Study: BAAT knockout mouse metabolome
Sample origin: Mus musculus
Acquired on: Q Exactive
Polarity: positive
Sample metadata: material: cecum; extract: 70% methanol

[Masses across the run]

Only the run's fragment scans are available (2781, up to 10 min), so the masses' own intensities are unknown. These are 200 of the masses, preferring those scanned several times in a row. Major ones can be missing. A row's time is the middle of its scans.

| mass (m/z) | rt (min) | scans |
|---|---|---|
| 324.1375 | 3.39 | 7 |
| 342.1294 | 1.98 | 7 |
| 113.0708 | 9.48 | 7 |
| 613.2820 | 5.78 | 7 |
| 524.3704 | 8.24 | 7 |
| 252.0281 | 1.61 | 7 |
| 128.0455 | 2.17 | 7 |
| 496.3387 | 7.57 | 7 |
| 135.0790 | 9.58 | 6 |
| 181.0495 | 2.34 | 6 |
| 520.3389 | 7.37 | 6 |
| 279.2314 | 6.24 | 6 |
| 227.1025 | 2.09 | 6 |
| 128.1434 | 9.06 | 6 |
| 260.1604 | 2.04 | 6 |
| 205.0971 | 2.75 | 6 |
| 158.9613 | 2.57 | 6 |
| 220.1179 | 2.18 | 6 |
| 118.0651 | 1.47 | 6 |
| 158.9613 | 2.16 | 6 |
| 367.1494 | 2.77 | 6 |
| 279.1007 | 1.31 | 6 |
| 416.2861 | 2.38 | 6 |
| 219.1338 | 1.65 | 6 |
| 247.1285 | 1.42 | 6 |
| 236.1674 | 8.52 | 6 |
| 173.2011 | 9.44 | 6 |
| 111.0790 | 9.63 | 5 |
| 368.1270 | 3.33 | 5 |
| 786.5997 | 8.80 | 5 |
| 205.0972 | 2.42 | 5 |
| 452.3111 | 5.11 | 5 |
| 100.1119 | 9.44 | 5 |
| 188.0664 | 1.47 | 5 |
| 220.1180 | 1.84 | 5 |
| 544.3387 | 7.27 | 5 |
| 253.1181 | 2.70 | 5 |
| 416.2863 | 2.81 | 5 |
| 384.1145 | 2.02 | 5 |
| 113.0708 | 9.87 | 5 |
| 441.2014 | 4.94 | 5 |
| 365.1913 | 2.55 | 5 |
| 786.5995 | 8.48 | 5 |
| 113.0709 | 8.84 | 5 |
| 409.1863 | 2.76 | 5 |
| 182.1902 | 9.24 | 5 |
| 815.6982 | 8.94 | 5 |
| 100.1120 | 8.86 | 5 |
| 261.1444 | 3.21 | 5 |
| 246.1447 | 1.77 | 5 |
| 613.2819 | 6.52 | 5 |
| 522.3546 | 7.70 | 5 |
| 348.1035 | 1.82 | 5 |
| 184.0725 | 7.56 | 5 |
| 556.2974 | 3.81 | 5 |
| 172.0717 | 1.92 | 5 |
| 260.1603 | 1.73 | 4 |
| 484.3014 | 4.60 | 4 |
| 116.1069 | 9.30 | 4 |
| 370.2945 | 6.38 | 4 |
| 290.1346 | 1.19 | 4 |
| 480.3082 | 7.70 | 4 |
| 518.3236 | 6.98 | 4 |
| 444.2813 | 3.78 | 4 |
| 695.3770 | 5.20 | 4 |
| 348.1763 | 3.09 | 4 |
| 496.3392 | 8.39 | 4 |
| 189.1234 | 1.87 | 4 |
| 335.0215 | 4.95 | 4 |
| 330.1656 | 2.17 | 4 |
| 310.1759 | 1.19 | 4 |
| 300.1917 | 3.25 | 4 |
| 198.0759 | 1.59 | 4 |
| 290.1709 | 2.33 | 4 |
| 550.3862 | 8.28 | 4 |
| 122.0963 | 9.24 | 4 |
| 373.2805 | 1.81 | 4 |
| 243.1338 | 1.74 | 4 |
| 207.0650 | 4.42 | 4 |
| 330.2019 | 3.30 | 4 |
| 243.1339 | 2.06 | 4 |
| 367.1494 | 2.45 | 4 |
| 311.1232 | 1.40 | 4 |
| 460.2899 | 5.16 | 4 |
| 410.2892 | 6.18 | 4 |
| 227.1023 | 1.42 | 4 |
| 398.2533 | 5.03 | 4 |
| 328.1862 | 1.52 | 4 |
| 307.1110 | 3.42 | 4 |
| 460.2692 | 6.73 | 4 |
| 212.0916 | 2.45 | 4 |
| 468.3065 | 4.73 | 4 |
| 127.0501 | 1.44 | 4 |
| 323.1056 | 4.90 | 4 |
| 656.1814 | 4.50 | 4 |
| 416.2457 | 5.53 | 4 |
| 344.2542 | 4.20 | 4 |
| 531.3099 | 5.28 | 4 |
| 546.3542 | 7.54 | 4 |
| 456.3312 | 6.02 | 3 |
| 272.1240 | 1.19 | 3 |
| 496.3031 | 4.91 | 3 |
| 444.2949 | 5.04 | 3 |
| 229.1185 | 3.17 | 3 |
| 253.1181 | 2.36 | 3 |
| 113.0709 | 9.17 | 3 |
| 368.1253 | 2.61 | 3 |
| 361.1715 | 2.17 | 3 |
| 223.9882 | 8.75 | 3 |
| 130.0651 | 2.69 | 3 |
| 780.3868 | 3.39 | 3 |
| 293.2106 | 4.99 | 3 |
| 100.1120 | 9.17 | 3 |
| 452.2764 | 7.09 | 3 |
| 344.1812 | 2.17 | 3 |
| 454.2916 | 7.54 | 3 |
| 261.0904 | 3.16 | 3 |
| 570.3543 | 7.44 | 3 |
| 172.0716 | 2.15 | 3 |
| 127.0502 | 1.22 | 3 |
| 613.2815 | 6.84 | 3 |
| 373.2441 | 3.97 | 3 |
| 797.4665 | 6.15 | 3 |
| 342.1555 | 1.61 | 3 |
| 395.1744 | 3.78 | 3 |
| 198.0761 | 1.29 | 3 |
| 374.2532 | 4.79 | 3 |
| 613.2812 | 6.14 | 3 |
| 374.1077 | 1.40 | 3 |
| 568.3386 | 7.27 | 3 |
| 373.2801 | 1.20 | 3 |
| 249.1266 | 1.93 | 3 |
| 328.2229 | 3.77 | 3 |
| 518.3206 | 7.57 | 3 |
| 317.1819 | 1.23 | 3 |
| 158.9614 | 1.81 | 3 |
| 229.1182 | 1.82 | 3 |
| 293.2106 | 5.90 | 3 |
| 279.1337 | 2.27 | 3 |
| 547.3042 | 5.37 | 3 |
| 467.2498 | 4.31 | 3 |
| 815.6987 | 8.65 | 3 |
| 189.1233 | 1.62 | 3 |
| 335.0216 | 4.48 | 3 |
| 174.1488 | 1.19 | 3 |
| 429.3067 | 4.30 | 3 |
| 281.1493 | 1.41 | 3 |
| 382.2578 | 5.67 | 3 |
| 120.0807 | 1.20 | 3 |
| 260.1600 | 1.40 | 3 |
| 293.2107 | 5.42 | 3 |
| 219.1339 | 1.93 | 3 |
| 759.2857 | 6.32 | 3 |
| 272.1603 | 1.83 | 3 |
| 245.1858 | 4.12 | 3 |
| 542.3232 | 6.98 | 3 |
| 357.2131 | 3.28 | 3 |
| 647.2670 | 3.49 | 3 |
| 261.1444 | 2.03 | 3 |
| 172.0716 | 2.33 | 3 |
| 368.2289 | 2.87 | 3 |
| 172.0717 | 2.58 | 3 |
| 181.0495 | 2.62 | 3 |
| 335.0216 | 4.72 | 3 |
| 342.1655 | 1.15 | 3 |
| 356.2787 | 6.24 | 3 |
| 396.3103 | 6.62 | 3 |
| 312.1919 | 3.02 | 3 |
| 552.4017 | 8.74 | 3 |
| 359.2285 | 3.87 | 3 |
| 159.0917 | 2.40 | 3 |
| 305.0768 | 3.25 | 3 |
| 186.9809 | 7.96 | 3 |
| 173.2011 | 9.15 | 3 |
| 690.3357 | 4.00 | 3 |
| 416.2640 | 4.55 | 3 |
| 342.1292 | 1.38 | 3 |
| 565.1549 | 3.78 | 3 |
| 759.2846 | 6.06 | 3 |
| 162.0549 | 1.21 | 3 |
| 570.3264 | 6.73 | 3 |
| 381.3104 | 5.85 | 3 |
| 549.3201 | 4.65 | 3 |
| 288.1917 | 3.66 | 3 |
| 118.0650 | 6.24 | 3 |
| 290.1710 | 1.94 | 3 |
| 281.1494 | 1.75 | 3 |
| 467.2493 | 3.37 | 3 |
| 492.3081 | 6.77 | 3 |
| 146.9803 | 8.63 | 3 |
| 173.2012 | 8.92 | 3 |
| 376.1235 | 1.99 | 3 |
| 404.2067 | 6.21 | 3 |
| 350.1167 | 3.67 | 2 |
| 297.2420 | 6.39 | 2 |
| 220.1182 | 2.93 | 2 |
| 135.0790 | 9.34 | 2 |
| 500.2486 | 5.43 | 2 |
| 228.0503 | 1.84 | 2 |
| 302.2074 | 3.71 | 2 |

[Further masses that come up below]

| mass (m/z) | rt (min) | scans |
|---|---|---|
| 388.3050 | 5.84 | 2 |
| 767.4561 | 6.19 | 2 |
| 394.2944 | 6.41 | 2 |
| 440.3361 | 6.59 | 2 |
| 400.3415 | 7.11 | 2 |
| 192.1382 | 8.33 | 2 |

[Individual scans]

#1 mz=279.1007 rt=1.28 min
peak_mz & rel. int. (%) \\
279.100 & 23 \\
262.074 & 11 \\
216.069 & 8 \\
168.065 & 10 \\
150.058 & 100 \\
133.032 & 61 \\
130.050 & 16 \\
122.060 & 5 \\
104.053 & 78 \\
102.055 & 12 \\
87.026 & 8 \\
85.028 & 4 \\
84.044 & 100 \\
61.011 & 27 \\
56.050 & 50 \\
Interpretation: [M+H]+, C10H18N2O5S, OC(=O)C(N)CCC(=O)NC(CCSC)C(=O)O, gamma-Glutamylmethionine [level 2]. Compound class: Organic acids and derivatives / Carboxylic acids and derivatives.
Assigned peaks:
- 56.050 C3H6N+
- 61.011 C2H5S+
- 84.044 C4H6NO+ (loss of C6H13NO4S)
- 85.028 C4H5O2+ (loss of C6H14N2O3S)
- 87.026 C4H7S+ (loss of C6H12N2O5)
- 102.055 C4H8NO2+ (piece *CCC(N)C(=O)O)
- 104.053 C4H10NS+ (loss of C6H9NO5)
- 122.060 C7H8NO+
- 130.050 C5H8NO3+ (piece *C(=O)CCC(N)C(=O)O)
- 133.032 C5H9O2S+ (piece *C(CCSC)C(=O)O)
- 150.058 C5H12NO2S+ (piece *NC(CCSC)C(=O)O)
- 168.065 C8H10NO3+
- 216.069 C9H14NO3S+ (loss of CH5NO2)
- 262.074 C10H16NO5S+ (loss of NH3)
- 279.100 C10H19N2O5S+ (precursor)

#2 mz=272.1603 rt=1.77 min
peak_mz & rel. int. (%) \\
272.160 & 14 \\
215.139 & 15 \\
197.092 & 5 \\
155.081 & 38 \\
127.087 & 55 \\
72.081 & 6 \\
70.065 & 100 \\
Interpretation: [M+H]+ of C12H21N3O4; a weak lead is Gly-Pro-Val, CC(C)C(NC(=O)C1CCCN1C(=O)CN)C(=O)O or something close to it. (p = 0.68). Class: Polypeptides.
Assigned peaks:
- 70.065 C4H8N+
- 72.081 C4H10N+
- 127.087 C6H11N2O+ (loss of C6H11NO3)
- 155.081 C7H11N2O2+ (loss of C5H11NO2)
- 197.092 C9H13N2O3+ (loss of C3H9NO)
- 215.139 C10H19N2O3+ (loss of C2H3NO)
- 272.160 C12H22N3O4+ (precursor)

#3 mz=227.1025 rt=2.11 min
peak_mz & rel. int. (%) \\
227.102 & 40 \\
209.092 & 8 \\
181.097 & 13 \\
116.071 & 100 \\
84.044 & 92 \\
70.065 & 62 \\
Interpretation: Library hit: PyroGlu-Pro; C10H14N2O4; [M+H]+; O=C1CCC(C(=O)N2CCCC2C(=O)O)N1. Stereochemistry is not determined. Belongs to Carboxylic acids and derivatives.
Assigned peaks:
- 70.065 C4H8N+ pyrrolinium (proline/pyrrolidine immonium)
- 84.044 C4H6NO+ (piece *C1CCC(=O)N1)
- 116.071 C5H10NO2+ (loss of C5H5NO2)
- 181.097 C9H13N2O2+ (loss of CH2O2)
- 209.092 C10H13N2O3+ (loss of H2O)
- 227.102 C10H15N2O4+ (precursor)

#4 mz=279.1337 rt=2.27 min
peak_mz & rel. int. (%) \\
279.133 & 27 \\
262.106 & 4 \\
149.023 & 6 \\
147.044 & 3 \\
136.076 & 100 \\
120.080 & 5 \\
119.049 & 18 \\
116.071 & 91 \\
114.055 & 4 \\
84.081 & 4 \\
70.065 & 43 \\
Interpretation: tyrosyl-proline, C14H18N2O4, [M+H]+, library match (level 2). SMILES NC(Cc1ccc(O)cc1)C(=O)N1CCCC1C(=O)O Isomers are not excluded. Class: Organic acids and derivatives > Carboxylic acids and derivatives.
Assigned peaks:
- 70.065 C4H8N+ pyrrolinium (proline/pyrrolidine immonium)
- 84.081 C5H10N+ (loss of C9H9NO4)
- 114.055 C5H8NO2+ (piece *N1CCCC1C(=O)O)
- 116.071 C5H10NO2+ (piece *N1CCCC1C(=O)O)
- 119.049 C8H7O+ (loss of C6H12N2O3)
- 120.080 C8H10N+ phenylalanine immonium
- 136.076 C8H10NO+ tyrosine immonium
- 147.044 C9H7O2+ (loss of C5H12N2O2)
- 149.023 C8H5O3+ (loss of C6H14N2O)
- 262.106 C14H16NO4+ (loss of NH3)
- 279.133 C14H19N2O4+ (precursor)

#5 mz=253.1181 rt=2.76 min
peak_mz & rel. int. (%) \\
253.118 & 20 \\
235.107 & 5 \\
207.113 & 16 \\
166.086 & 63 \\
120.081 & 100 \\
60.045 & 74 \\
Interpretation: [M+H]+ of C12H16N2O4. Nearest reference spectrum Ser-phe, NC(CO)C(=O)NC(Cc1ccccc1)C(=O)O; the fit is partial, so an isomer is as likely. Class: Organic acids and derivatives > Carboxylic acids and derivatives.
Assigned peaks:
- 60.045 C2H6NO+ (loss of C10H11NO3)
- 120.081 C8H10N+ (loss of C4H7NO4)
- 166.086 C9H12NO2+ (loss of C3H5NO2)
- 207.113 C11H15N2O2+ (loss of CH2O2)
- 235.107 C12H15N2O3+ (loss of H2O)
- 253.118 C12H17N2O4+ (precursor)

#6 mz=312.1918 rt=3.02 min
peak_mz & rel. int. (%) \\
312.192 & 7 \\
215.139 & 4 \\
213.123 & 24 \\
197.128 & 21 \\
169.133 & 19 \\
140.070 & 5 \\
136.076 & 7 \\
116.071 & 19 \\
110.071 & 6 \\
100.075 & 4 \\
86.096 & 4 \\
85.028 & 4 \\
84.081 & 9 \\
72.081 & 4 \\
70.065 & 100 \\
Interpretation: Level 3: C15H25N3O4 | [M+H]+ | Val-pro-pro or isomer | CC(C)C(N)C(=O)N1CCCC1C(=O)N1CCCC1C(=O)O. (Organic Polymers / Polypeptides).
Assigned peaks:
- 70.065 C4H8N+
- 72.081 C4H10N+
- 116.071 C5H10NO2+ (loss of C10H16N2O2)
- 169.133 C9H17N2O+ (loss of C6H9NO3)
- 197.128 C10H17N2O2+ (loss of C5H9NO2)
- 213.123 C10H17N2O3+ (loss of C5H9NO)
- 312.192 C15H26N3O4+ (precursor)

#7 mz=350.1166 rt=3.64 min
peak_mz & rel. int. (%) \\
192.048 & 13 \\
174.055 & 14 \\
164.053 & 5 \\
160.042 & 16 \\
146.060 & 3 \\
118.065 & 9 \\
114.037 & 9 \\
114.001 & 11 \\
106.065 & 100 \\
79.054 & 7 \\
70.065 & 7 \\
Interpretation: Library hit: Ampicillin; C16H19N3O4S; [M+H]+; CC1(C)SC2C(NC(=O)C(N)c3ccccc3)C(=O)N2C1C(=O)O. A positional isomer or stereoisomer could give the same spectrum. (Organoheterocyclic compounds / Lactams).
Assigned peaks:
- 70.065 C4H8N+
- 79.054 C6H7+ (piece *c1ccccc1)
- 106.065 C7H8N+ (piece *C(N)c1ccccc1)
- 114.001 C4H4NOS+
- 114.037 C5H8NS+
- 118.065 C8H8N+
- 146.060 C9H8NO+
- 160.042 C6H10NO2S+ (loss of C10H10N2O2)
- 164.053 C9H10NS+ (loss of C7H10N2O4)
- 174.055 C10H8NO2+ (loss of C6H12N2O2S)
- 192.048 C10H10NOS+ (loss of C6H10N2O3)

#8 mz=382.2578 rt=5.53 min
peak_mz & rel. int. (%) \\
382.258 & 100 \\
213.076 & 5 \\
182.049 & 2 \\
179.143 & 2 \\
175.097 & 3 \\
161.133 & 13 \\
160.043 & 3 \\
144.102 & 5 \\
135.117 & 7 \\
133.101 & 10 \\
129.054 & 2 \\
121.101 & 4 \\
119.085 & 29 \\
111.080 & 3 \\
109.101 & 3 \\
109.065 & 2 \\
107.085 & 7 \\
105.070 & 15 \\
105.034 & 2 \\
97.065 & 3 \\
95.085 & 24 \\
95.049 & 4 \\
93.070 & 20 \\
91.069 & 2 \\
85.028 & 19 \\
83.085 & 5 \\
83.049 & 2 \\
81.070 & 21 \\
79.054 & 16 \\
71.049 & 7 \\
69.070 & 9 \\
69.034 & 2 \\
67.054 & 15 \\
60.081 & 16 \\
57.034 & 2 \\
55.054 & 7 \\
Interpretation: Level 3: CAR 14:3;O | C21H35NO5 | [M+H]+.
Assigned peaks:
- 55.054 C4H7+
- 57.034 C3H5O+
- 60.081 C3H10N+
- 67.054 C5H7+
- 69.034 C4H5O+
- 69.070 C5H9+
- 71.049 C4H7O+
- 79.054 C6H7+
- 81.070 C6H9+
- 83.049 C5H7O+
- 83.085 C6H11+
- 85.028 C4H5O2+
- 93.070 C7H9+
- 95.049 C6H7O+
- 95.085 C7H11+
- 97.065 C6H9O+
- 105.034 C7H5O+
- 105.070 C8H9+
- 107.085 C8H11+
- 109.065 C7H9O+
- 109.101 C8H13+
- 111.080 C7H11O+
- 119.085 C9H11+
- 121.101 C9H13+
- 129.054 C6H9O3+
- 133.101 C10H13+
- 135.117 C10H15+
- 144.102 C7H14NO2+
- 161.133 C12H17+
- 175.097 C8H15O4+
- 179.143 C12H19O+
- 213.076 C10H13O5+ (loss of C11H23N)
- 382.258 C21H36NO5+ (precursor)

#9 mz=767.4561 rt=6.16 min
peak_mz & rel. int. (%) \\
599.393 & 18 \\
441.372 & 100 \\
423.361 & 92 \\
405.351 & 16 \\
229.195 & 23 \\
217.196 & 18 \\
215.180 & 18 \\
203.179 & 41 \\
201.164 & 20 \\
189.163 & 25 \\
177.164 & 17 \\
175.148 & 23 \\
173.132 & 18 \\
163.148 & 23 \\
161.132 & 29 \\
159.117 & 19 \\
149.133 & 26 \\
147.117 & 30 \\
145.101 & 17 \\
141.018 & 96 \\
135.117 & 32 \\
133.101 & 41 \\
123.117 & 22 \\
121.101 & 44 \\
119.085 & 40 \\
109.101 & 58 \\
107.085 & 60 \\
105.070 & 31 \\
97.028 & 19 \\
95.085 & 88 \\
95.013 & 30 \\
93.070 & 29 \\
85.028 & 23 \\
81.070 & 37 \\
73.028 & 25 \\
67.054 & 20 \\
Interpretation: Likely Soyasaponin IV, CC1(C)CC(O)C2(C)CCC3(C)C(=CCC4C5(C)CCC(OC6OC(C(=O)O)C(O)C(O)C6OC6OCC(O)C(O)C6O)C(C)(CO)C5CCC43C)C2C1 or a close isomer (C41H66O13, [M+H]+). (p = 0.90). Class: Prenol lipids.
Assigned peaks:
- 67.054 C5H7+
- 73.028 C3H5O2+
- 81.070 C6H9+
- 85.028 C4H5O2+
- 93.070 C7H9+
- 95.013 C5H3O2+
- 95.085 C7H11+
- 97.028 C5H5O2+
- 105.070 C8H9+
- 107.085 C8H11+
- 109.101 C8H13+
- 119.085 C9H11+
- 121.101 C9H13+
- 123.117 C9H15+
- 133.101 C10H13+
- 135.117 C10H15+
- 141.018 C6H5O4+
- 145.101 C11H13+
- 147.117 C11H15+
- 149.133 C11H17+
- 159.117 C12H15+
- 161.132 C12H17+
- 163.148 C12H19+
- 173.132 C13H17+
- 175.148 C13H19+
- 177.164 C13H21+
- 189.163 C14H21+
- 201.164 C15H21+
- 203.179 C15H23+
- 215.180 C16H23+
- 217.196 C16H25+
- 229.195 C17H25+
- 405.351 C30H45+
- 423.361 C30H47O+
- 441.372 C30H49O2+
- 599.393 C36H55O7+ (loss of C5H12O6)
Possible structures for C41H66O13 [M+H]+ (probability):
- Soyasaponin IV, CC1(C)CC(O)C2(C)CCC3(C)C(=CCC4C5(C)CCC(OC6OC(C(=O)O)C(O)C(O)C6OC6OCC(O)C(O)C6O)C(C)(CO)C5CCC43C)C2C1 0.18
- none of these 0.82

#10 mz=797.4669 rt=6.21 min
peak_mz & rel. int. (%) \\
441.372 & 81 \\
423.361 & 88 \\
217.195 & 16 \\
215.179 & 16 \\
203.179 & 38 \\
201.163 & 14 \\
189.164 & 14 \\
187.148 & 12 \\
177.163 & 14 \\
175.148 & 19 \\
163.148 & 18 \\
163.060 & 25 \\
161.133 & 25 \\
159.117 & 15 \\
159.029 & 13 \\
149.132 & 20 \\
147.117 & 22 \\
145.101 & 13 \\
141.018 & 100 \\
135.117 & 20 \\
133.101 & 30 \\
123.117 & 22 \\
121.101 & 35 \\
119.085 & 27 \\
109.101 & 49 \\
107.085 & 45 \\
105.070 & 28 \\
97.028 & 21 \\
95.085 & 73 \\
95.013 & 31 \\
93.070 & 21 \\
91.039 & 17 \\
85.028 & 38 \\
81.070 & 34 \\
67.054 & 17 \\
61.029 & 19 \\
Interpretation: [M+H]+ of C42H68O14; a weak lead is Soyasaponin III, CC1(C)CC(O)C2(C)CCC3(C)C(=CCC4C5(C)CCC(OC6OC(C(=O)O)C(O)C(O)C6OC6OC(CO)C(O)C(O)C6O)C(C)(CO)C5CCC43C)C2C1 or something close to it. (p = 0.52).
Assigned peaks:
- 61.029 C2H5O2+
- 67.054 C5H7+
- 81.070 C6H9+
- 85.028 C4H5O2+
- 91.039 C3H7O3+
- 93.070 C7H9+
- 95.013 C5H3O2+
- 95.085 C7H11+
- 97.028 C5H5O2+
- 105.070 C8H9+
- 107.085 C8H11+
- 109.101 C8H13+
- 119.085 C9H11+
- 121.101 C9H13+
- 123.117 C9H15+
- 133.101 C10H13+
- 135.117 C10H15+
- 141.018 C6H5O4+
- 145.101 C11H13+
- 147.117 C11H15+
- 149.132 C11H17+
- 159.029 C6H7O5+
- 159.117 C12H15+
- 161.133 C12H17+
- 163.060 C6H11O5+
- 163.148 C12H19+
- 175.148 C13H19+
- 177.163 C13H21+
- 187.148 C14H19+
- 189.164 C14H21+
- 201.163 C15H21+
- 203.179 C15H23+
- 215.179 C16H23+
- 217.195 C16H25+
- 423.361 C30H47O+
- 441.372 C30H49O2+
Possible structures for C42H68O14 [M+H]+ (probability):
- Soyasaponin III, CC1(C)CC(O)C2(C)CCC3(C)C(=CCC4C5(C)CCC(OC6OC(C(=O)O)C(O)C(O)C6OC6OC(CO)C(O)C(O)C6O)C(C)(CO)C5CCC43C)C2C1 0.29
- none of these 0.71

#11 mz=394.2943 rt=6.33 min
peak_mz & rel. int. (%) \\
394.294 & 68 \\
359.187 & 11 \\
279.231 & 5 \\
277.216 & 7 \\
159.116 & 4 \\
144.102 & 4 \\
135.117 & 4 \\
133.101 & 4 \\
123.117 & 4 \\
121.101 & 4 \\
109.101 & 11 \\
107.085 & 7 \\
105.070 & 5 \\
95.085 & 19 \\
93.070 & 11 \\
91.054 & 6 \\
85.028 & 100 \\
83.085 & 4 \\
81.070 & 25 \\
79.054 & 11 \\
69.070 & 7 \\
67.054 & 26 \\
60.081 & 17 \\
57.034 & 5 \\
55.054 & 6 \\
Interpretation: Lipid: CAR 16:3 (C23H39NO4, [M+H]+).
Assigned peaks:
- 55.054 C4H7+
- 57.034 C3H5O+
- 60.081 C3H10N+
- 67.054 C5H7+
- 69.070 C5H9+
- 79.054 C6H7+
- 81.070 C6H9+
- 85.028 C4H5O2+
- 91.054 C7H7+
- 93.070 C7H9+
- 95.085 C7H11+
- 105.070 C8H9+
- 107.085 C8H11+
- 109.101 C8H13+
- 121.101 C9H13+
- 123.117 C9H15+
- 135.117 C10H15+
- 277.216 C18H29O2+ (loss of C5H11NO2)
- 279.231 C18H31O2+ (loss of C5H9NO2)
- 394.294 C23H40NO4+ (precursor)

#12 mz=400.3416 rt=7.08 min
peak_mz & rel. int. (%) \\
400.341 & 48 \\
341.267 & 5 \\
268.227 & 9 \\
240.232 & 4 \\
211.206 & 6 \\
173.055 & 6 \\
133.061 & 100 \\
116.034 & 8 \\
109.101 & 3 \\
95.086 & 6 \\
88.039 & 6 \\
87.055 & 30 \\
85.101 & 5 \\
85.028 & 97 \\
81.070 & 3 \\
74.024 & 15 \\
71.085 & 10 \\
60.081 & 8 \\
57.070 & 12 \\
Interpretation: Level 3: CAR 16:0 | C23H45NO4 | [M+H]+.
Assigned peaks:
- 57.070 C4H9+
- 60.081 C3H10N+
- 71.085 C5H11+
- 74.024 C2H4NO2+
- 85.028 C4H5O2+
- 85.101 C6H13+
- 88.039 C3H6NO2+
- 95.086 C7H11+
- 116.034 C4H6NO3+
- 211.206 C14H27O+ (loss of C9H19NO3)
- 268.227 C16H30NO2+ (loss of C7H16O2)
- 341.267 C20H37O4+ (loss of C3H9N)
- 400.341 C23H46NO4+ (precursor)

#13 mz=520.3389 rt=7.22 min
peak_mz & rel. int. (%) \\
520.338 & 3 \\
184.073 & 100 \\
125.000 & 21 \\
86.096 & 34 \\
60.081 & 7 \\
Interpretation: [M+H]+ of LPC 18:2, C26H50NO7P (rule-based lipid annotation). The chain is known only by its carbons and double bonds.
Assigned peaks:
- 60.081 C3H10N+
- 86.096 C5H12N+
- 125.000 C2H6O4P+
- 184.073 C5H15NO4P+
- 520.338 C26H51NO7P+ (precursor)

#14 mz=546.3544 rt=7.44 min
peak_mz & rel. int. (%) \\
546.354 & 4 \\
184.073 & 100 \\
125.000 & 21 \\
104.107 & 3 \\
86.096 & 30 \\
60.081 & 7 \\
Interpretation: Lipid: LPC 20:3 (C28H52NO7P, [M+H]+). The chain is known only by its carbons and double bonds.
Assigned peaks:
- 60.081 C3H10N+
- 86.096 C5H12N+
- 125.000 C2H6O4P+
- 184.073 C5H15NO4P+
- 546.354 C28H53NO7P+ (precursor)

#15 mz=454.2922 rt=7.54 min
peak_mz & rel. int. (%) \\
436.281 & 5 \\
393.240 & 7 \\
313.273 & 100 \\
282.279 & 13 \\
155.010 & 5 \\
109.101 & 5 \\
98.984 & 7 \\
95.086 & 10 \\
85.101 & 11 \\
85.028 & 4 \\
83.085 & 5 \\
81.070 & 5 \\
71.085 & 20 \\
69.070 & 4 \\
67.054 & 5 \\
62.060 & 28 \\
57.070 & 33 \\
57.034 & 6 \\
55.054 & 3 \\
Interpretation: lysophosphatidylethanolamine; LPE 16:0; C21H44NO7P; [M+H]+.
Assigned peaks:
- 57.034 C3H5O+
- 57.070 C4H9+
- 62.060 C2H8NO+
- 67.054 C5H7+
- 69.070 C5H9+
- 71.085 C5H11+
- 81.070 C6H9+
- 83.085 C6H11+
- 85.101 C6H13+
- 95.086 C7H11+
- 98.984 H4O4P+
- 109.101 C8H13+
- 155.010 C3H8O5P+
- 282.279 C18H36NO+ (loss of C3H9O6P)
- 313.273 C19H37O3+ (loss of C2H8NO4P)
- 393.240 C19H38O6P+ (loss of C2H7NO)
- 436.281 C21H43NO6P+ (loss of H2O)

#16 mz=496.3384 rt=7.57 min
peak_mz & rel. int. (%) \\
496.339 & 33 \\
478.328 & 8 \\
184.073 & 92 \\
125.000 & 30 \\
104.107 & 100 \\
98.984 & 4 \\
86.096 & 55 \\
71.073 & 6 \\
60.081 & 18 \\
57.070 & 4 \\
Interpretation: Lipid: LPC 16:0 (C24H50NO7P, [M+H]+). The spectrum gives chain length, not branching or attachment site.
Assigned peaks:
- 57.070 C4H9+
- 60.081 C3H10N+
- 86.096 C5H12N+
- 104.107 C5H14NO+
- 125.000 C2H6O4P+
- 184.073 C5H15NO4P+
- 478.328 C24H49NO6P+ (loss of H2O)
- 496.339 C24H51NO7P+ (precursor)

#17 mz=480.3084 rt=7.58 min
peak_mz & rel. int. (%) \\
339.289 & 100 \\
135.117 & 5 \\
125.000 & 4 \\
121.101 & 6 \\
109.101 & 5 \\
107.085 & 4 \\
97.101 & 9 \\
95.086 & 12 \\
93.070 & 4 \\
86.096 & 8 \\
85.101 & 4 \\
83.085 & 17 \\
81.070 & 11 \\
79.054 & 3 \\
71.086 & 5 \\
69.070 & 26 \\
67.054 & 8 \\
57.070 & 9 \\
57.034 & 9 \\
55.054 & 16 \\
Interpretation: Level 3: LPE 18:1 | C23H46NO7P | [M+H]+. Double-bond position and branching are not determined.
Assigned peaks:
- 55.054 C4H7+
- 57.034 C3H5O+
- 57.070 C4H9+
- 67.054 C5H7+
- 69.070 C5H9+
- 71.086 C5H11+
- 81.070 C6H9+
- 83.085 C6H11+
- 85.101 C6H13+
- 95.086 C7H11+
- 97.101 C7H13+
- 109.101 C8H13+
- 121.101 C9H13+
- 135.117 C10H15+
- 339.289 C21H39O3+ (loss of C2H8NO4P)

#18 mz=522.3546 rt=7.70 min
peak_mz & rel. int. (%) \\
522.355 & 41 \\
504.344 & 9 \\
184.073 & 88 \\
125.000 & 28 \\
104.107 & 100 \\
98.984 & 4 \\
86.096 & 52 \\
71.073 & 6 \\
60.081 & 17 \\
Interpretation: lysophosphatidylcholine; LPC 18:1; C26H52NO7P; [M+H]+.
Assigned peaks:
- 60.081 C3H10N+
- 86.096 C5H12N+
- 104.107 C5H14NO+
- 125.000 C2H6O4P+
- 184.073 C5H15NO4P+
- 504.344 C26H51NO6P+ (loss of H2O)
- 522.355 C26H53NO7P+ (precursor)

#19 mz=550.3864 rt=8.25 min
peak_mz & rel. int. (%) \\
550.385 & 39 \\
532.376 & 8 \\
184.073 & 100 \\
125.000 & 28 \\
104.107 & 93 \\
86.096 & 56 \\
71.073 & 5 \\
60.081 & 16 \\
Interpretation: Fragments are those of a lysophosphatidylcholine. Mass fits LPC 20:1, C28H56NO7P, as [M+H]+.
Assigned peaks:
- 60.081 C3H10N+
- 86.096 C5H12N+
- 104.107 C5H14NO+
- 125.000 C2H6O4P+
- 184.073 C5H15NO4P+
- 532.376 C28H55NO6P+ (loss of H2O)
- 550.385 C28H57NO7P+ (precursor)

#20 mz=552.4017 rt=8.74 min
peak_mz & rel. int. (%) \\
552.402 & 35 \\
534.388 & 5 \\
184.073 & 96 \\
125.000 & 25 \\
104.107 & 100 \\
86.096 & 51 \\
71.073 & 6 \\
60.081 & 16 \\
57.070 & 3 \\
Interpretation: lysophosphatidylcholine; LPC 20:0; C28H58NO7P; [M+H]+.
Assigned peaks:
- 60.081 C3H10N+
- 86.096 C5H12N+
- 104.107 C5H14NO+
- 125.000 C2H6O4P+
- 184.073 C5H15NO4P+
- 552.402 C28H59NO7P+ (precursor)

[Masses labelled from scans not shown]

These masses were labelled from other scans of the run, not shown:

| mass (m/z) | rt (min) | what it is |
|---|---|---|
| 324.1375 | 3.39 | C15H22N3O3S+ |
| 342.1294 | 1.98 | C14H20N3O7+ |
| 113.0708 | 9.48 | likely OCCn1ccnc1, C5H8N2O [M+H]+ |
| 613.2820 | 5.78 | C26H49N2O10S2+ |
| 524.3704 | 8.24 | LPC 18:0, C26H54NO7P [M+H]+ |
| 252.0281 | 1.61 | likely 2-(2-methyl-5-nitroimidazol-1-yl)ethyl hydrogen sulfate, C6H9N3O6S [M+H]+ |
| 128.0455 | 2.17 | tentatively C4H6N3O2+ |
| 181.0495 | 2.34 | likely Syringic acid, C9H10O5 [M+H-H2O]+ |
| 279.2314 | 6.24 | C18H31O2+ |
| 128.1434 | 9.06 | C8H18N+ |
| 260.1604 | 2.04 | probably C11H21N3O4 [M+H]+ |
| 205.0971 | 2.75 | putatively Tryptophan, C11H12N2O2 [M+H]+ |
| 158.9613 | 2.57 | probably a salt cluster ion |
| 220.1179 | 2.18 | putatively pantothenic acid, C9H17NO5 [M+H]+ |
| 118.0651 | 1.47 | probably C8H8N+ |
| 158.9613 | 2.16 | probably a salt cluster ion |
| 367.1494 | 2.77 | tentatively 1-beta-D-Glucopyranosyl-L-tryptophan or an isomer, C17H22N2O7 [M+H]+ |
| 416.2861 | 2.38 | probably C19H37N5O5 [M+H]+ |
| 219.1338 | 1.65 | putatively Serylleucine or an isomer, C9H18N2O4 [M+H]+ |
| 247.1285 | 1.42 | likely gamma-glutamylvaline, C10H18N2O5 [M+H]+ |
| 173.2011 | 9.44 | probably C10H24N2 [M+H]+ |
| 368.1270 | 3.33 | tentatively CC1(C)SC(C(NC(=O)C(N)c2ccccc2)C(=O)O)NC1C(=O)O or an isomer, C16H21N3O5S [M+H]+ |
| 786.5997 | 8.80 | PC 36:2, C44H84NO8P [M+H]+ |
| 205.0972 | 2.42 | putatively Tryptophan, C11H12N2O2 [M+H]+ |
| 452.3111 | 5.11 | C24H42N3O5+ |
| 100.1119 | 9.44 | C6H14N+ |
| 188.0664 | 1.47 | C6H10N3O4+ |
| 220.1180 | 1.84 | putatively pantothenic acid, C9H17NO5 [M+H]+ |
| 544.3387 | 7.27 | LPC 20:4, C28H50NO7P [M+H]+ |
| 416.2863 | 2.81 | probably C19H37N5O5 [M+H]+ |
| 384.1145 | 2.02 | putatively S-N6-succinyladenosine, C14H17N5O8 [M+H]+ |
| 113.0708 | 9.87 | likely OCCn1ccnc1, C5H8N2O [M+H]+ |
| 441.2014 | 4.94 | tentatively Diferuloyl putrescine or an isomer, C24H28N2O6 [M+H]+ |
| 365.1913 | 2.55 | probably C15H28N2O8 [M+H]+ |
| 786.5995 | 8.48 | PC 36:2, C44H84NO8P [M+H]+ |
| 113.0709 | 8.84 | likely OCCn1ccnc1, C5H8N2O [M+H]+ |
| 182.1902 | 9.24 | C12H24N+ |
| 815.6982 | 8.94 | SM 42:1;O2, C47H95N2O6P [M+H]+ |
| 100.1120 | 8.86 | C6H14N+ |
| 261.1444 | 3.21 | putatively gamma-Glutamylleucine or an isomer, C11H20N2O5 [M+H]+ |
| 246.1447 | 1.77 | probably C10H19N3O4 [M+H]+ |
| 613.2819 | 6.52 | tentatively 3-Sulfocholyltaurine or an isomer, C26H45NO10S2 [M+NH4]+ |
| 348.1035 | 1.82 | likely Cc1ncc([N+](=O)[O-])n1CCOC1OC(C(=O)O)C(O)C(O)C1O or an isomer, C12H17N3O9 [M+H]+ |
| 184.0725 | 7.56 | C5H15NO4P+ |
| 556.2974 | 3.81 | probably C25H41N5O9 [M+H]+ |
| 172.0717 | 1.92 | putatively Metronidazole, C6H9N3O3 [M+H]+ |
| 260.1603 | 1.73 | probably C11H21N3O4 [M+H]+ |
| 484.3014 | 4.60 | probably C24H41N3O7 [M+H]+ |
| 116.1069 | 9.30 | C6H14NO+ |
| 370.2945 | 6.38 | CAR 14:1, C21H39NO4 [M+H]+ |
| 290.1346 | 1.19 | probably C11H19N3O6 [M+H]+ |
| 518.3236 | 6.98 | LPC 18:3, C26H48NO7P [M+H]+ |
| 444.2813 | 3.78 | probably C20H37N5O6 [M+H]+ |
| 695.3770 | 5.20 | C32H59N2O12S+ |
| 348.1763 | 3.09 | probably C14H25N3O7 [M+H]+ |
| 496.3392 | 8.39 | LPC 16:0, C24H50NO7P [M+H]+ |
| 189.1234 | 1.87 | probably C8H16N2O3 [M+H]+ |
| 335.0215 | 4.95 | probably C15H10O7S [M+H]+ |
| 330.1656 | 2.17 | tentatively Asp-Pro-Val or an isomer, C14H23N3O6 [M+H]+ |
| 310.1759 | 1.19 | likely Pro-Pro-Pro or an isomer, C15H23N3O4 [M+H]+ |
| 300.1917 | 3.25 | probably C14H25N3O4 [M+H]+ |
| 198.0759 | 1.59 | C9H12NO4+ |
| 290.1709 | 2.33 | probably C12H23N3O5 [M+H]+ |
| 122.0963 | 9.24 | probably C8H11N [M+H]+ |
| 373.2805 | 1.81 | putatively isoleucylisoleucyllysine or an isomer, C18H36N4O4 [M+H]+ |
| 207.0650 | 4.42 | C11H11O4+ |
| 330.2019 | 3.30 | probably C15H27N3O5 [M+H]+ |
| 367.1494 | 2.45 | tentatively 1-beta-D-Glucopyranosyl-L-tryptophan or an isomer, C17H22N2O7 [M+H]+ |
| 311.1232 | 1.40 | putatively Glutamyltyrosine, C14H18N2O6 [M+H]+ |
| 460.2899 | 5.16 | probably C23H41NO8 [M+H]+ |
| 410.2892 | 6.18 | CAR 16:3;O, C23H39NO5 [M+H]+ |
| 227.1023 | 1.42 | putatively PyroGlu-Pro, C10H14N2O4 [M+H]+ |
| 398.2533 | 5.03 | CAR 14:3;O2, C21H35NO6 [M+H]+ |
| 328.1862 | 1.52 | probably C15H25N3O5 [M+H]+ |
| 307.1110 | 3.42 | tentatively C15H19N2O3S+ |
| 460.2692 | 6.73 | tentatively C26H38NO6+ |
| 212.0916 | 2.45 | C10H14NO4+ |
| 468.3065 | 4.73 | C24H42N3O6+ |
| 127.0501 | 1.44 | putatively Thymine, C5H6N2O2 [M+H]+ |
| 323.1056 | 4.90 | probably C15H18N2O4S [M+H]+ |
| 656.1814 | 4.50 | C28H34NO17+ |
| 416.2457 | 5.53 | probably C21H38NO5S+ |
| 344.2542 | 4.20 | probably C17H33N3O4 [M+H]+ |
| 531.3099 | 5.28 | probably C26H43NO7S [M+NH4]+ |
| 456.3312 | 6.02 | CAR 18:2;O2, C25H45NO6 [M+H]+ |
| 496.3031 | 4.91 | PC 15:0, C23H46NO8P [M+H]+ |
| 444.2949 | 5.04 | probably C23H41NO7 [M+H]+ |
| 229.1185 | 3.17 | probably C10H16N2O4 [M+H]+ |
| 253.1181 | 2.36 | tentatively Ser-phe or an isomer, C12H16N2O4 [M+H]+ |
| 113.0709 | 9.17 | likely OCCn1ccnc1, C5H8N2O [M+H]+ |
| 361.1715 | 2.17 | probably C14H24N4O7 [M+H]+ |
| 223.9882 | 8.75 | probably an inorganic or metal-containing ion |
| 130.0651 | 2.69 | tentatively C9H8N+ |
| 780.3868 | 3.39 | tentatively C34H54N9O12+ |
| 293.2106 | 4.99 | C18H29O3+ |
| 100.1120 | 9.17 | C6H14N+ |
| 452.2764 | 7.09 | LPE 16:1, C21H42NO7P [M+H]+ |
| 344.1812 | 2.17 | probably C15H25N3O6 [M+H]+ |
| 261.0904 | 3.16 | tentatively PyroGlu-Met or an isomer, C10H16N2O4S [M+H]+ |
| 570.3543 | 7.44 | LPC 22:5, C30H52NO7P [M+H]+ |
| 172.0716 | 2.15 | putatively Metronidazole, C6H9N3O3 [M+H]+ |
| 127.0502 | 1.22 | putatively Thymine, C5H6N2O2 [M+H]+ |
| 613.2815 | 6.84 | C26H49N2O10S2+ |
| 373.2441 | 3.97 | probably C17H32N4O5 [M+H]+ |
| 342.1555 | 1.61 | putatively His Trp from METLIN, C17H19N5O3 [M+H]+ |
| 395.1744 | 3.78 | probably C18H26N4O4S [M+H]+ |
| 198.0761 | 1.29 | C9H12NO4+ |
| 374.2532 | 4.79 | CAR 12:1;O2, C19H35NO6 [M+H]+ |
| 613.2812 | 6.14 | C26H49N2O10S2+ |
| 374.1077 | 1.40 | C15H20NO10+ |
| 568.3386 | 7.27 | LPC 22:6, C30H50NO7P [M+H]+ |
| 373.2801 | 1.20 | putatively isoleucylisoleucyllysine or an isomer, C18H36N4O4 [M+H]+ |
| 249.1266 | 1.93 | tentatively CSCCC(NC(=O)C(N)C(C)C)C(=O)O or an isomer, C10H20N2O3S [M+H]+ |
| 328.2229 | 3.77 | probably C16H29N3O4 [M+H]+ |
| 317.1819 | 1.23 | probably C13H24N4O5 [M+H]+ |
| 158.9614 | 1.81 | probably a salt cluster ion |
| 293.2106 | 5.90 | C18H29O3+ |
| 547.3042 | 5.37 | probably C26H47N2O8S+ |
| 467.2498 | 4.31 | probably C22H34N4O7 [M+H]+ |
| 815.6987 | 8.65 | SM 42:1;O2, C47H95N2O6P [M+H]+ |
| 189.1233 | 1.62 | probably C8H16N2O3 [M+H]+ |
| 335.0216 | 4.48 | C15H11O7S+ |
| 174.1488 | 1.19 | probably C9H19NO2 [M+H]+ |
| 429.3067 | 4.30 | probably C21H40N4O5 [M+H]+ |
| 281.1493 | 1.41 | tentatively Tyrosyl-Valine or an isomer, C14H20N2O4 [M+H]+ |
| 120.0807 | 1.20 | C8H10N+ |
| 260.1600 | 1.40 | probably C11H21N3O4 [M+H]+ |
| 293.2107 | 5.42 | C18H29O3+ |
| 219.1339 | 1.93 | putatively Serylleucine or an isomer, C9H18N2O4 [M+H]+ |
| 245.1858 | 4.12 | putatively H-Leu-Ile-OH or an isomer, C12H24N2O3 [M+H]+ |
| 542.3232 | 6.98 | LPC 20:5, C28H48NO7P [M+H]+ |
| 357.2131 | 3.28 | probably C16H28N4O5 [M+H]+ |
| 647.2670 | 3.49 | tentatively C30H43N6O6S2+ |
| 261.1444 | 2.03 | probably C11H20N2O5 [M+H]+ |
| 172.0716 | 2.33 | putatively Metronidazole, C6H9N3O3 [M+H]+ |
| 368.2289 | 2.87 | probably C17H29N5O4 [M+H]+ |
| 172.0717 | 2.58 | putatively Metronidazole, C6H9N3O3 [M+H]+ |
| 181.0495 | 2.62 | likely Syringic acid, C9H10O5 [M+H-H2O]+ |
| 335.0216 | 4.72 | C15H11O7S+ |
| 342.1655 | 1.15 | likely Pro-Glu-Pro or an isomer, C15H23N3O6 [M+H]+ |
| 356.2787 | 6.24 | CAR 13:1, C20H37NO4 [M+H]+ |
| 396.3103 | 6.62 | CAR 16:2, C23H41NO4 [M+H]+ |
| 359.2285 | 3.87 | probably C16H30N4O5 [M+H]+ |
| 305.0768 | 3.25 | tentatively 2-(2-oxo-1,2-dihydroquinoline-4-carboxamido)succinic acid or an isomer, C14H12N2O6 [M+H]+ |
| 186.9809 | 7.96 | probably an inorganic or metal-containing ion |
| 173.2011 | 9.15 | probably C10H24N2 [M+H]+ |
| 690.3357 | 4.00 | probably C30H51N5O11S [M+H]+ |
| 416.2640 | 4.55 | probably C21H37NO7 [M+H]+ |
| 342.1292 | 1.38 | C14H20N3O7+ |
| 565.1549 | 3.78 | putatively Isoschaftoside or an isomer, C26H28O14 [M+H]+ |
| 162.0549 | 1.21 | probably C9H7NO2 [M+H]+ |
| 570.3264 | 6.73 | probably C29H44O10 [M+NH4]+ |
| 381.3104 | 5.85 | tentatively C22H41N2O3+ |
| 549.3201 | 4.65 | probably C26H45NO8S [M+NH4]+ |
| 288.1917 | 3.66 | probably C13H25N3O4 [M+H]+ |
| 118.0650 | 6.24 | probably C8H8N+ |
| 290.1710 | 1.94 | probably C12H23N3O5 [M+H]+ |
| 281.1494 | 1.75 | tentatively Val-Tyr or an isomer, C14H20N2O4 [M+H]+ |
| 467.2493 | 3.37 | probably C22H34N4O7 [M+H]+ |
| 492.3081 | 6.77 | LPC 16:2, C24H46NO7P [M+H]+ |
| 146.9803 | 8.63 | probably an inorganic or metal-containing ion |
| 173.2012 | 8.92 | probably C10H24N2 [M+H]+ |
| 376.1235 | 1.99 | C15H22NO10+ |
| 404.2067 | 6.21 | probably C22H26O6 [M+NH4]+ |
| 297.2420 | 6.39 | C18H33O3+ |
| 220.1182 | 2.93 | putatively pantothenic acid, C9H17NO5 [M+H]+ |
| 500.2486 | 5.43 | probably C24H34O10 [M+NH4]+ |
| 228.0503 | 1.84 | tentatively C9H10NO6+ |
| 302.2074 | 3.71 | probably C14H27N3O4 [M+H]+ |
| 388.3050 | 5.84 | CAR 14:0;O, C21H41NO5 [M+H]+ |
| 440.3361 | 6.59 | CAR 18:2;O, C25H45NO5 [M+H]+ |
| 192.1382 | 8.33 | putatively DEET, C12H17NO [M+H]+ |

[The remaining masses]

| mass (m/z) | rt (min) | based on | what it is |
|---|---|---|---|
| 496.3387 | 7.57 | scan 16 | LPC 16:0, C24H50NO7P [M+H]+ |
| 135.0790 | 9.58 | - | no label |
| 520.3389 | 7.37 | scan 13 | LPC 18:2, C26H50NO7P [M+H]+ |
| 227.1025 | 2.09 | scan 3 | putatively PyroGlu-Pro, C10H14N2O4 [M+H]+ |
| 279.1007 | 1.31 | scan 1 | putatively gamma-Glutamylmethionine, C10H18N2O5S [M+H]+ |
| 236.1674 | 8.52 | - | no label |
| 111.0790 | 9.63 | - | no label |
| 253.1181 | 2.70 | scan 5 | tentatively Ser-phe or an isomer, C12H16N2O4 [M+H]+ |
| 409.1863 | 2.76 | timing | probably [2M+H]+ of the molecule that gives 205.0971 (putatively Tryptophan) |
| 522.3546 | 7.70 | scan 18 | LPC 18:1, C26H52NO7P [M+H]+ |
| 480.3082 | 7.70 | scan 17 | LPE 18:1, C23H46NO7P [M+H]+ |
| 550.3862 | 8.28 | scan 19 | LPC 20:1, C28H56NO7P [M+H]+ |
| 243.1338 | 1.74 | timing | probably [M+H-NH3]+ of the molecule that gives 260.1603 (C11H21N3O4) |
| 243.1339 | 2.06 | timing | probably [M+H-NH3]+ of the molecule that gives 260.1604 (C11H21N3O4) |
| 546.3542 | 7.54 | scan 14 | LPC 20:3, C28H52NO7P [M+H]+ |
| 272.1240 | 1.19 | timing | probably [M+H-H2O]+ of the molecule that gives 290.1346 (C11H19N3O6) |
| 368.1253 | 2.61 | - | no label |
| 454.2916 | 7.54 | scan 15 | LPE 16:0, C21H44NO7P [M+H]+ |
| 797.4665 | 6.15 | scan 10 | tentatively Soyasaponin III or an isomer, C42H68O14 [M+H]+ |
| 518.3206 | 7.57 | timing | probably [M+Na]+ of the molecule that gives 496.3387 (LPC 16:0) |
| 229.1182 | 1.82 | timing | probably [M+H-NH3]+ of the molecule that gives 246.1447 (C10H19N3O4) |
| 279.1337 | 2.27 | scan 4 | putatively tyrosyl-proline, C14H18N2O4 [M+H]+ |
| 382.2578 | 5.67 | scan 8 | CAR 14:3;O, C21H35NO5 [M+H]+ |
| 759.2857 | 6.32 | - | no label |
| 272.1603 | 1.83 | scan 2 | tentatively Gly-Pro-Val or an isomer, C12H21N3O4 [M+H]+ |
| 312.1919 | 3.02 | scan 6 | tentatively Val-pro-pro or an isomer, C15H25N3O4 [M+H]+ |
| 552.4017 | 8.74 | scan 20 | LPC 20:0, C28H58NO7P [M+H]+ |
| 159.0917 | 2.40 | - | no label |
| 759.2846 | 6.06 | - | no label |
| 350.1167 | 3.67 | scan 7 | putatively Ampicillin, C16H19N3O4S [M+H]+ |
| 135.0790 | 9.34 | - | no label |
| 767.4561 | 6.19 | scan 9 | likely Soyasaponin IV or an isomer, C41H66O13 [M+H]+ |
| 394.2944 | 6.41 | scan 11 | CAR 16:3, C23H39NO4 [M+H]+ |
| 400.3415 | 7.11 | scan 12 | CAR 16:0, C23H45NO4 [M+H]+ |

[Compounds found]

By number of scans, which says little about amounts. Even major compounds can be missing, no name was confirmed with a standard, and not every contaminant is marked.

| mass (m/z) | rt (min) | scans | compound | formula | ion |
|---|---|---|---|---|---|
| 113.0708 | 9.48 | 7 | likely OCCn1ccnc1 | C5H8N2O | [M+H]+ |
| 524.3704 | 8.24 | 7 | LPC 18:0 | C26H54NO7P | [M+H]+ |
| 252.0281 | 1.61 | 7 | likely 2-(2-methyl-5-nitroimidazol-1-yl)ethyl hydrogen sulfate | C6H9N3O6S | [M+H]+ |
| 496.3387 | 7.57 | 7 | LPC 16:0 | C24H50NO7P | [M+H]+ |
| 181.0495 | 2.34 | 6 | likely Syringic acid | C9H10O5 | [M+H-H2O]+ |
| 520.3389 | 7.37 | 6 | LPC 18:2 | C26H50NO7P | [M+H]+ |
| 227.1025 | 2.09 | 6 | putatively PyroGlu-Pro | C10H14N2O4 | [M+H]+ |
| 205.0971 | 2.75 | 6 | putatively Tryptophan | C11H12N2O2 | [M+H]+ |
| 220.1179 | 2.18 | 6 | putatively pantothenic acid | C9H17NO5 | [M+H]+ |
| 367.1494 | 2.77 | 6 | tentatively 1-beta-D-Glucopyranosyl-L-tryptophan or an isomer | C17H22N2O7 | [M+H]+ |
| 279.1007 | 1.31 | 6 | putatively gamma-Glutamylmethionine | C10H18N2O5S | [M+H]+ |
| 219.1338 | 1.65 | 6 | putatively Serylleucine or an isomer | C9H18N2O4 | [M+H]+ |
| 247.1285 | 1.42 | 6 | likely gamma-glutamylvaline | C10H18N2O5 | [M+H]+ |
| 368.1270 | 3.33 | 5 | tentatively CC1(C)SC(C(NC(=O)C(N)c2ccccc2)C(=O)O)NC1C(=O)O or an isomer | C16H21N3O5S | [M+H]+ |
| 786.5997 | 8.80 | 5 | PC 36:2 | C44H84NO8P | [M+H]+ |
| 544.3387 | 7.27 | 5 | LPC 20:4 | C28H50NO7P | [M+H]+ |
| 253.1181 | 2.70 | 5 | tentatively Ser-phe or an isomer | C12H16N2O4 | [M+H]+ |
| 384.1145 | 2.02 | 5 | putatively S-N6-succinyladenosine | C14H17N5O8 | [M+H]+ |
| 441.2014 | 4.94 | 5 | tentatively Diferuloyl putrescine or an isomer | C24H28N2O6 | [M+H]+ |
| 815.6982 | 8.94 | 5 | SM 42:1;O2 | C47H95N2O6P | [M+H]+ |
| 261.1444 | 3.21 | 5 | putatively gamma-Glutamylleucine or an isomer | C11H20N2O5 | [M+H]+ |
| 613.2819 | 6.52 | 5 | tentatively 3-Sulfocholyltaurine or an isomer | C26H45NO10S2 | [M+NH4]+ |
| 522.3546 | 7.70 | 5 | LPC 18:1 | C26H52NO7P | [M+H]+ |
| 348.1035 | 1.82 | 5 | likely Cc1ncc([N+](=O)[O-])n1CCOC1OC(C(=O)O)C(O)C(O)C1O or an isomer | C12H17N3O9 | [M+H]+ |
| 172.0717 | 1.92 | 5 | putatively Metronidazole | C6H9N3O3 | [M+H]+ |
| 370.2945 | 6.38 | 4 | CAR 14:1 | C21H39NO4 | [M+H]+ |
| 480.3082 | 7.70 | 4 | LPE 18:1 | C23H46NO7P | [M+H]+ |
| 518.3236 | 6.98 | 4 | LPC 18:3 | C26H48NO7P | [M+H]+ |
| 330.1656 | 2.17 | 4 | tentatively Asp-Pro-Val or an isomer | C14H23N3O6 | [M+H]+ |
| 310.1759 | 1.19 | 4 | likely Pro-Pro-Pro or an isomer | C15H23N3O4 | [M+H]+ |
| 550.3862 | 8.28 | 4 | LPC 20:1 | C28H56NO7P | [M+H]+ |
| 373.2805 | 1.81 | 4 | putatively isoleucylisoleucyllysine or an isomer | C18H36N4O4 | [M+H]+ |
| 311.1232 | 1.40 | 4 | putatively Glutamyltyrosine | C14H18N2O6 | [M+H]+ |
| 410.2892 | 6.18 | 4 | CAR 16:3;O | C23H39NO5 | [M+H]+ |
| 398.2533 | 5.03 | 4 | CAR 14:3;O2 | C21H35NO6 | [M+H]+ |
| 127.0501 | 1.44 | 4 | putatively Thymine | C5H6N2O2 | [M+H]+ |
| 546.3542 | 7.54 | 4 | LPC 20:3 | C28H52NO7P | [M+H]+ |
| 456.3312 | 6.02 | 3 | CAR 18:2;O2 | C25H45NO6 | [M+H]+ |
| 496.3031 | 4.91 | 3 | PC 15:0 | C23H46NO8P | [M+H]+ |
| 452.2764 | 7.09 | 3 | LPE 16:1 | C21H42NO7P | [M+H]+ |
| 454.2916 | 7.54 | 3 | LPE 16:0 | C21H44NO7P | [M+H]+ |
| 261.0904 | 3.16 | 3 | tentatively PyroGlu-Met or an isomer | C10H16N2O4S | [M+H]+ |
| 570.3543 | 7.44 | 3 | LPC 22:5 | C30H52NO7P | [M+H]+ |
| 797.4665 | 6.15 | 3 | tentatively Soyasaponin III or an isomer | C42H68O14 | [M+H]+ |
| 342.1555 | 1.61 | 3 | putatively His Trp from METLIN | C17H19N5O3 | [M+H]+ |
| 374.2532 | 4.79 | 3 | CAR 12:1;O2 | C19H35NO6 | [M+H]+ |
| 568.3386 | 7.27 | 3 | LPC 22:6 | C30H50NO7P | [M+H]+ |
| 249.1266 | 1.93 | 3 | tentatively CSCCC(NC(=O)C(N)C(C)C)C(=O)O or an isomer | C10H20N2O3S | [M+H]+ |
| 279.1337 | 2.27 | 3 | putatively tyrosyl-proline | C14H18N2O4 | [M+H]+ |
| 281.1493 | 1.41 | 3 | tentatively Tyrosyl-Valine or an isomer | C14H20N2O4 | [M+H]+ |
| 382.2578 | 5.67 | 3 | CAR 14:3;O | C21H35NO5 | [M+H]+ |
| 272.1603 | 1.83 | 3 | tentatively Gly-Pro-Val or an isomer | C12H21N3O4 | [M+H]+ |
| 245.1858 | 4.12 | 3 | putatively H-Leu-Ile-OH or an isomer | C12H24N2O3 | [M+H]+ |
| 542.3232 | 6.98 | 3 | LPC 20:5 | C28H48NO7P | [M+H]+ |
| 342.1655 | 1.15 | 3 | likely Pro-Glu-Pro or an isomer | C15H23N3O6 | [M+H]+ |
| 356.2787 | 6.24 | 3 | CAR 13:1 | C20H37NO4 | [M+H]+ |
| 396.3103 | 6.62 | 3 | CAR 16:2 | C23H41NO4 | [M+H]+ |
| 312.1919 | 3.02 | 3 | tentatively Val-pro-pro or an isomer | C15H25N3O4 | [M+H]+ |
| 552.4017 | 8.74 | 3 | LPC 20:0 | C28H58NO7P | [M+H]+ |
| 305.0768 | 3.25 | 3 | tentatively 2-(2-oxo-1,2-dihydroquinoline-4-carboxamido)succinic acid or an isomer | C14H12N2O6 | [M+H]+ |
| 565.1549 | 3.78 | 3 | putatively Isoschaftoside or an isomer | C26H28O14 | [M+H]+ |
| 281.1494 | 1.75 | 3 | tentatively Val-Tyr or an isomer | C14H20N2O4 | [M+H]+ |
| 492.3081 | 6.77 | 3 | LPC 16:2 | C24H46NO7P | [M+H]+ |
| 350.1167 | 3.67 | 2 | putatively Ampicillin | C16H19N3O4S | [M+H]+ |
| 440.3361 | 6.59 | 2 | CAR 18:2;O | C25H45NO5 | [M+H]+ |
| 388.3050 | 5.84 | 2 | CAR 14:0;O | C21H41NO5 | [M+H]+ |
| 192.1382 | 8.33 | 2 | putatively DEET | C12H17NO | [M+H]+ |
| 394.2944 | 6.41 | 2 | CAR 16:3 | C23H39NO4 | [M+H]+ |
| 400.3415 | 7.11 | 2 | CAR 16:0 | C23H45NO4 | [M+H]+ |
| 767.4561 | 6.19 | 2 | likely Soyasaponin IV or an isomer | C41H66O13 | [M+H]+ |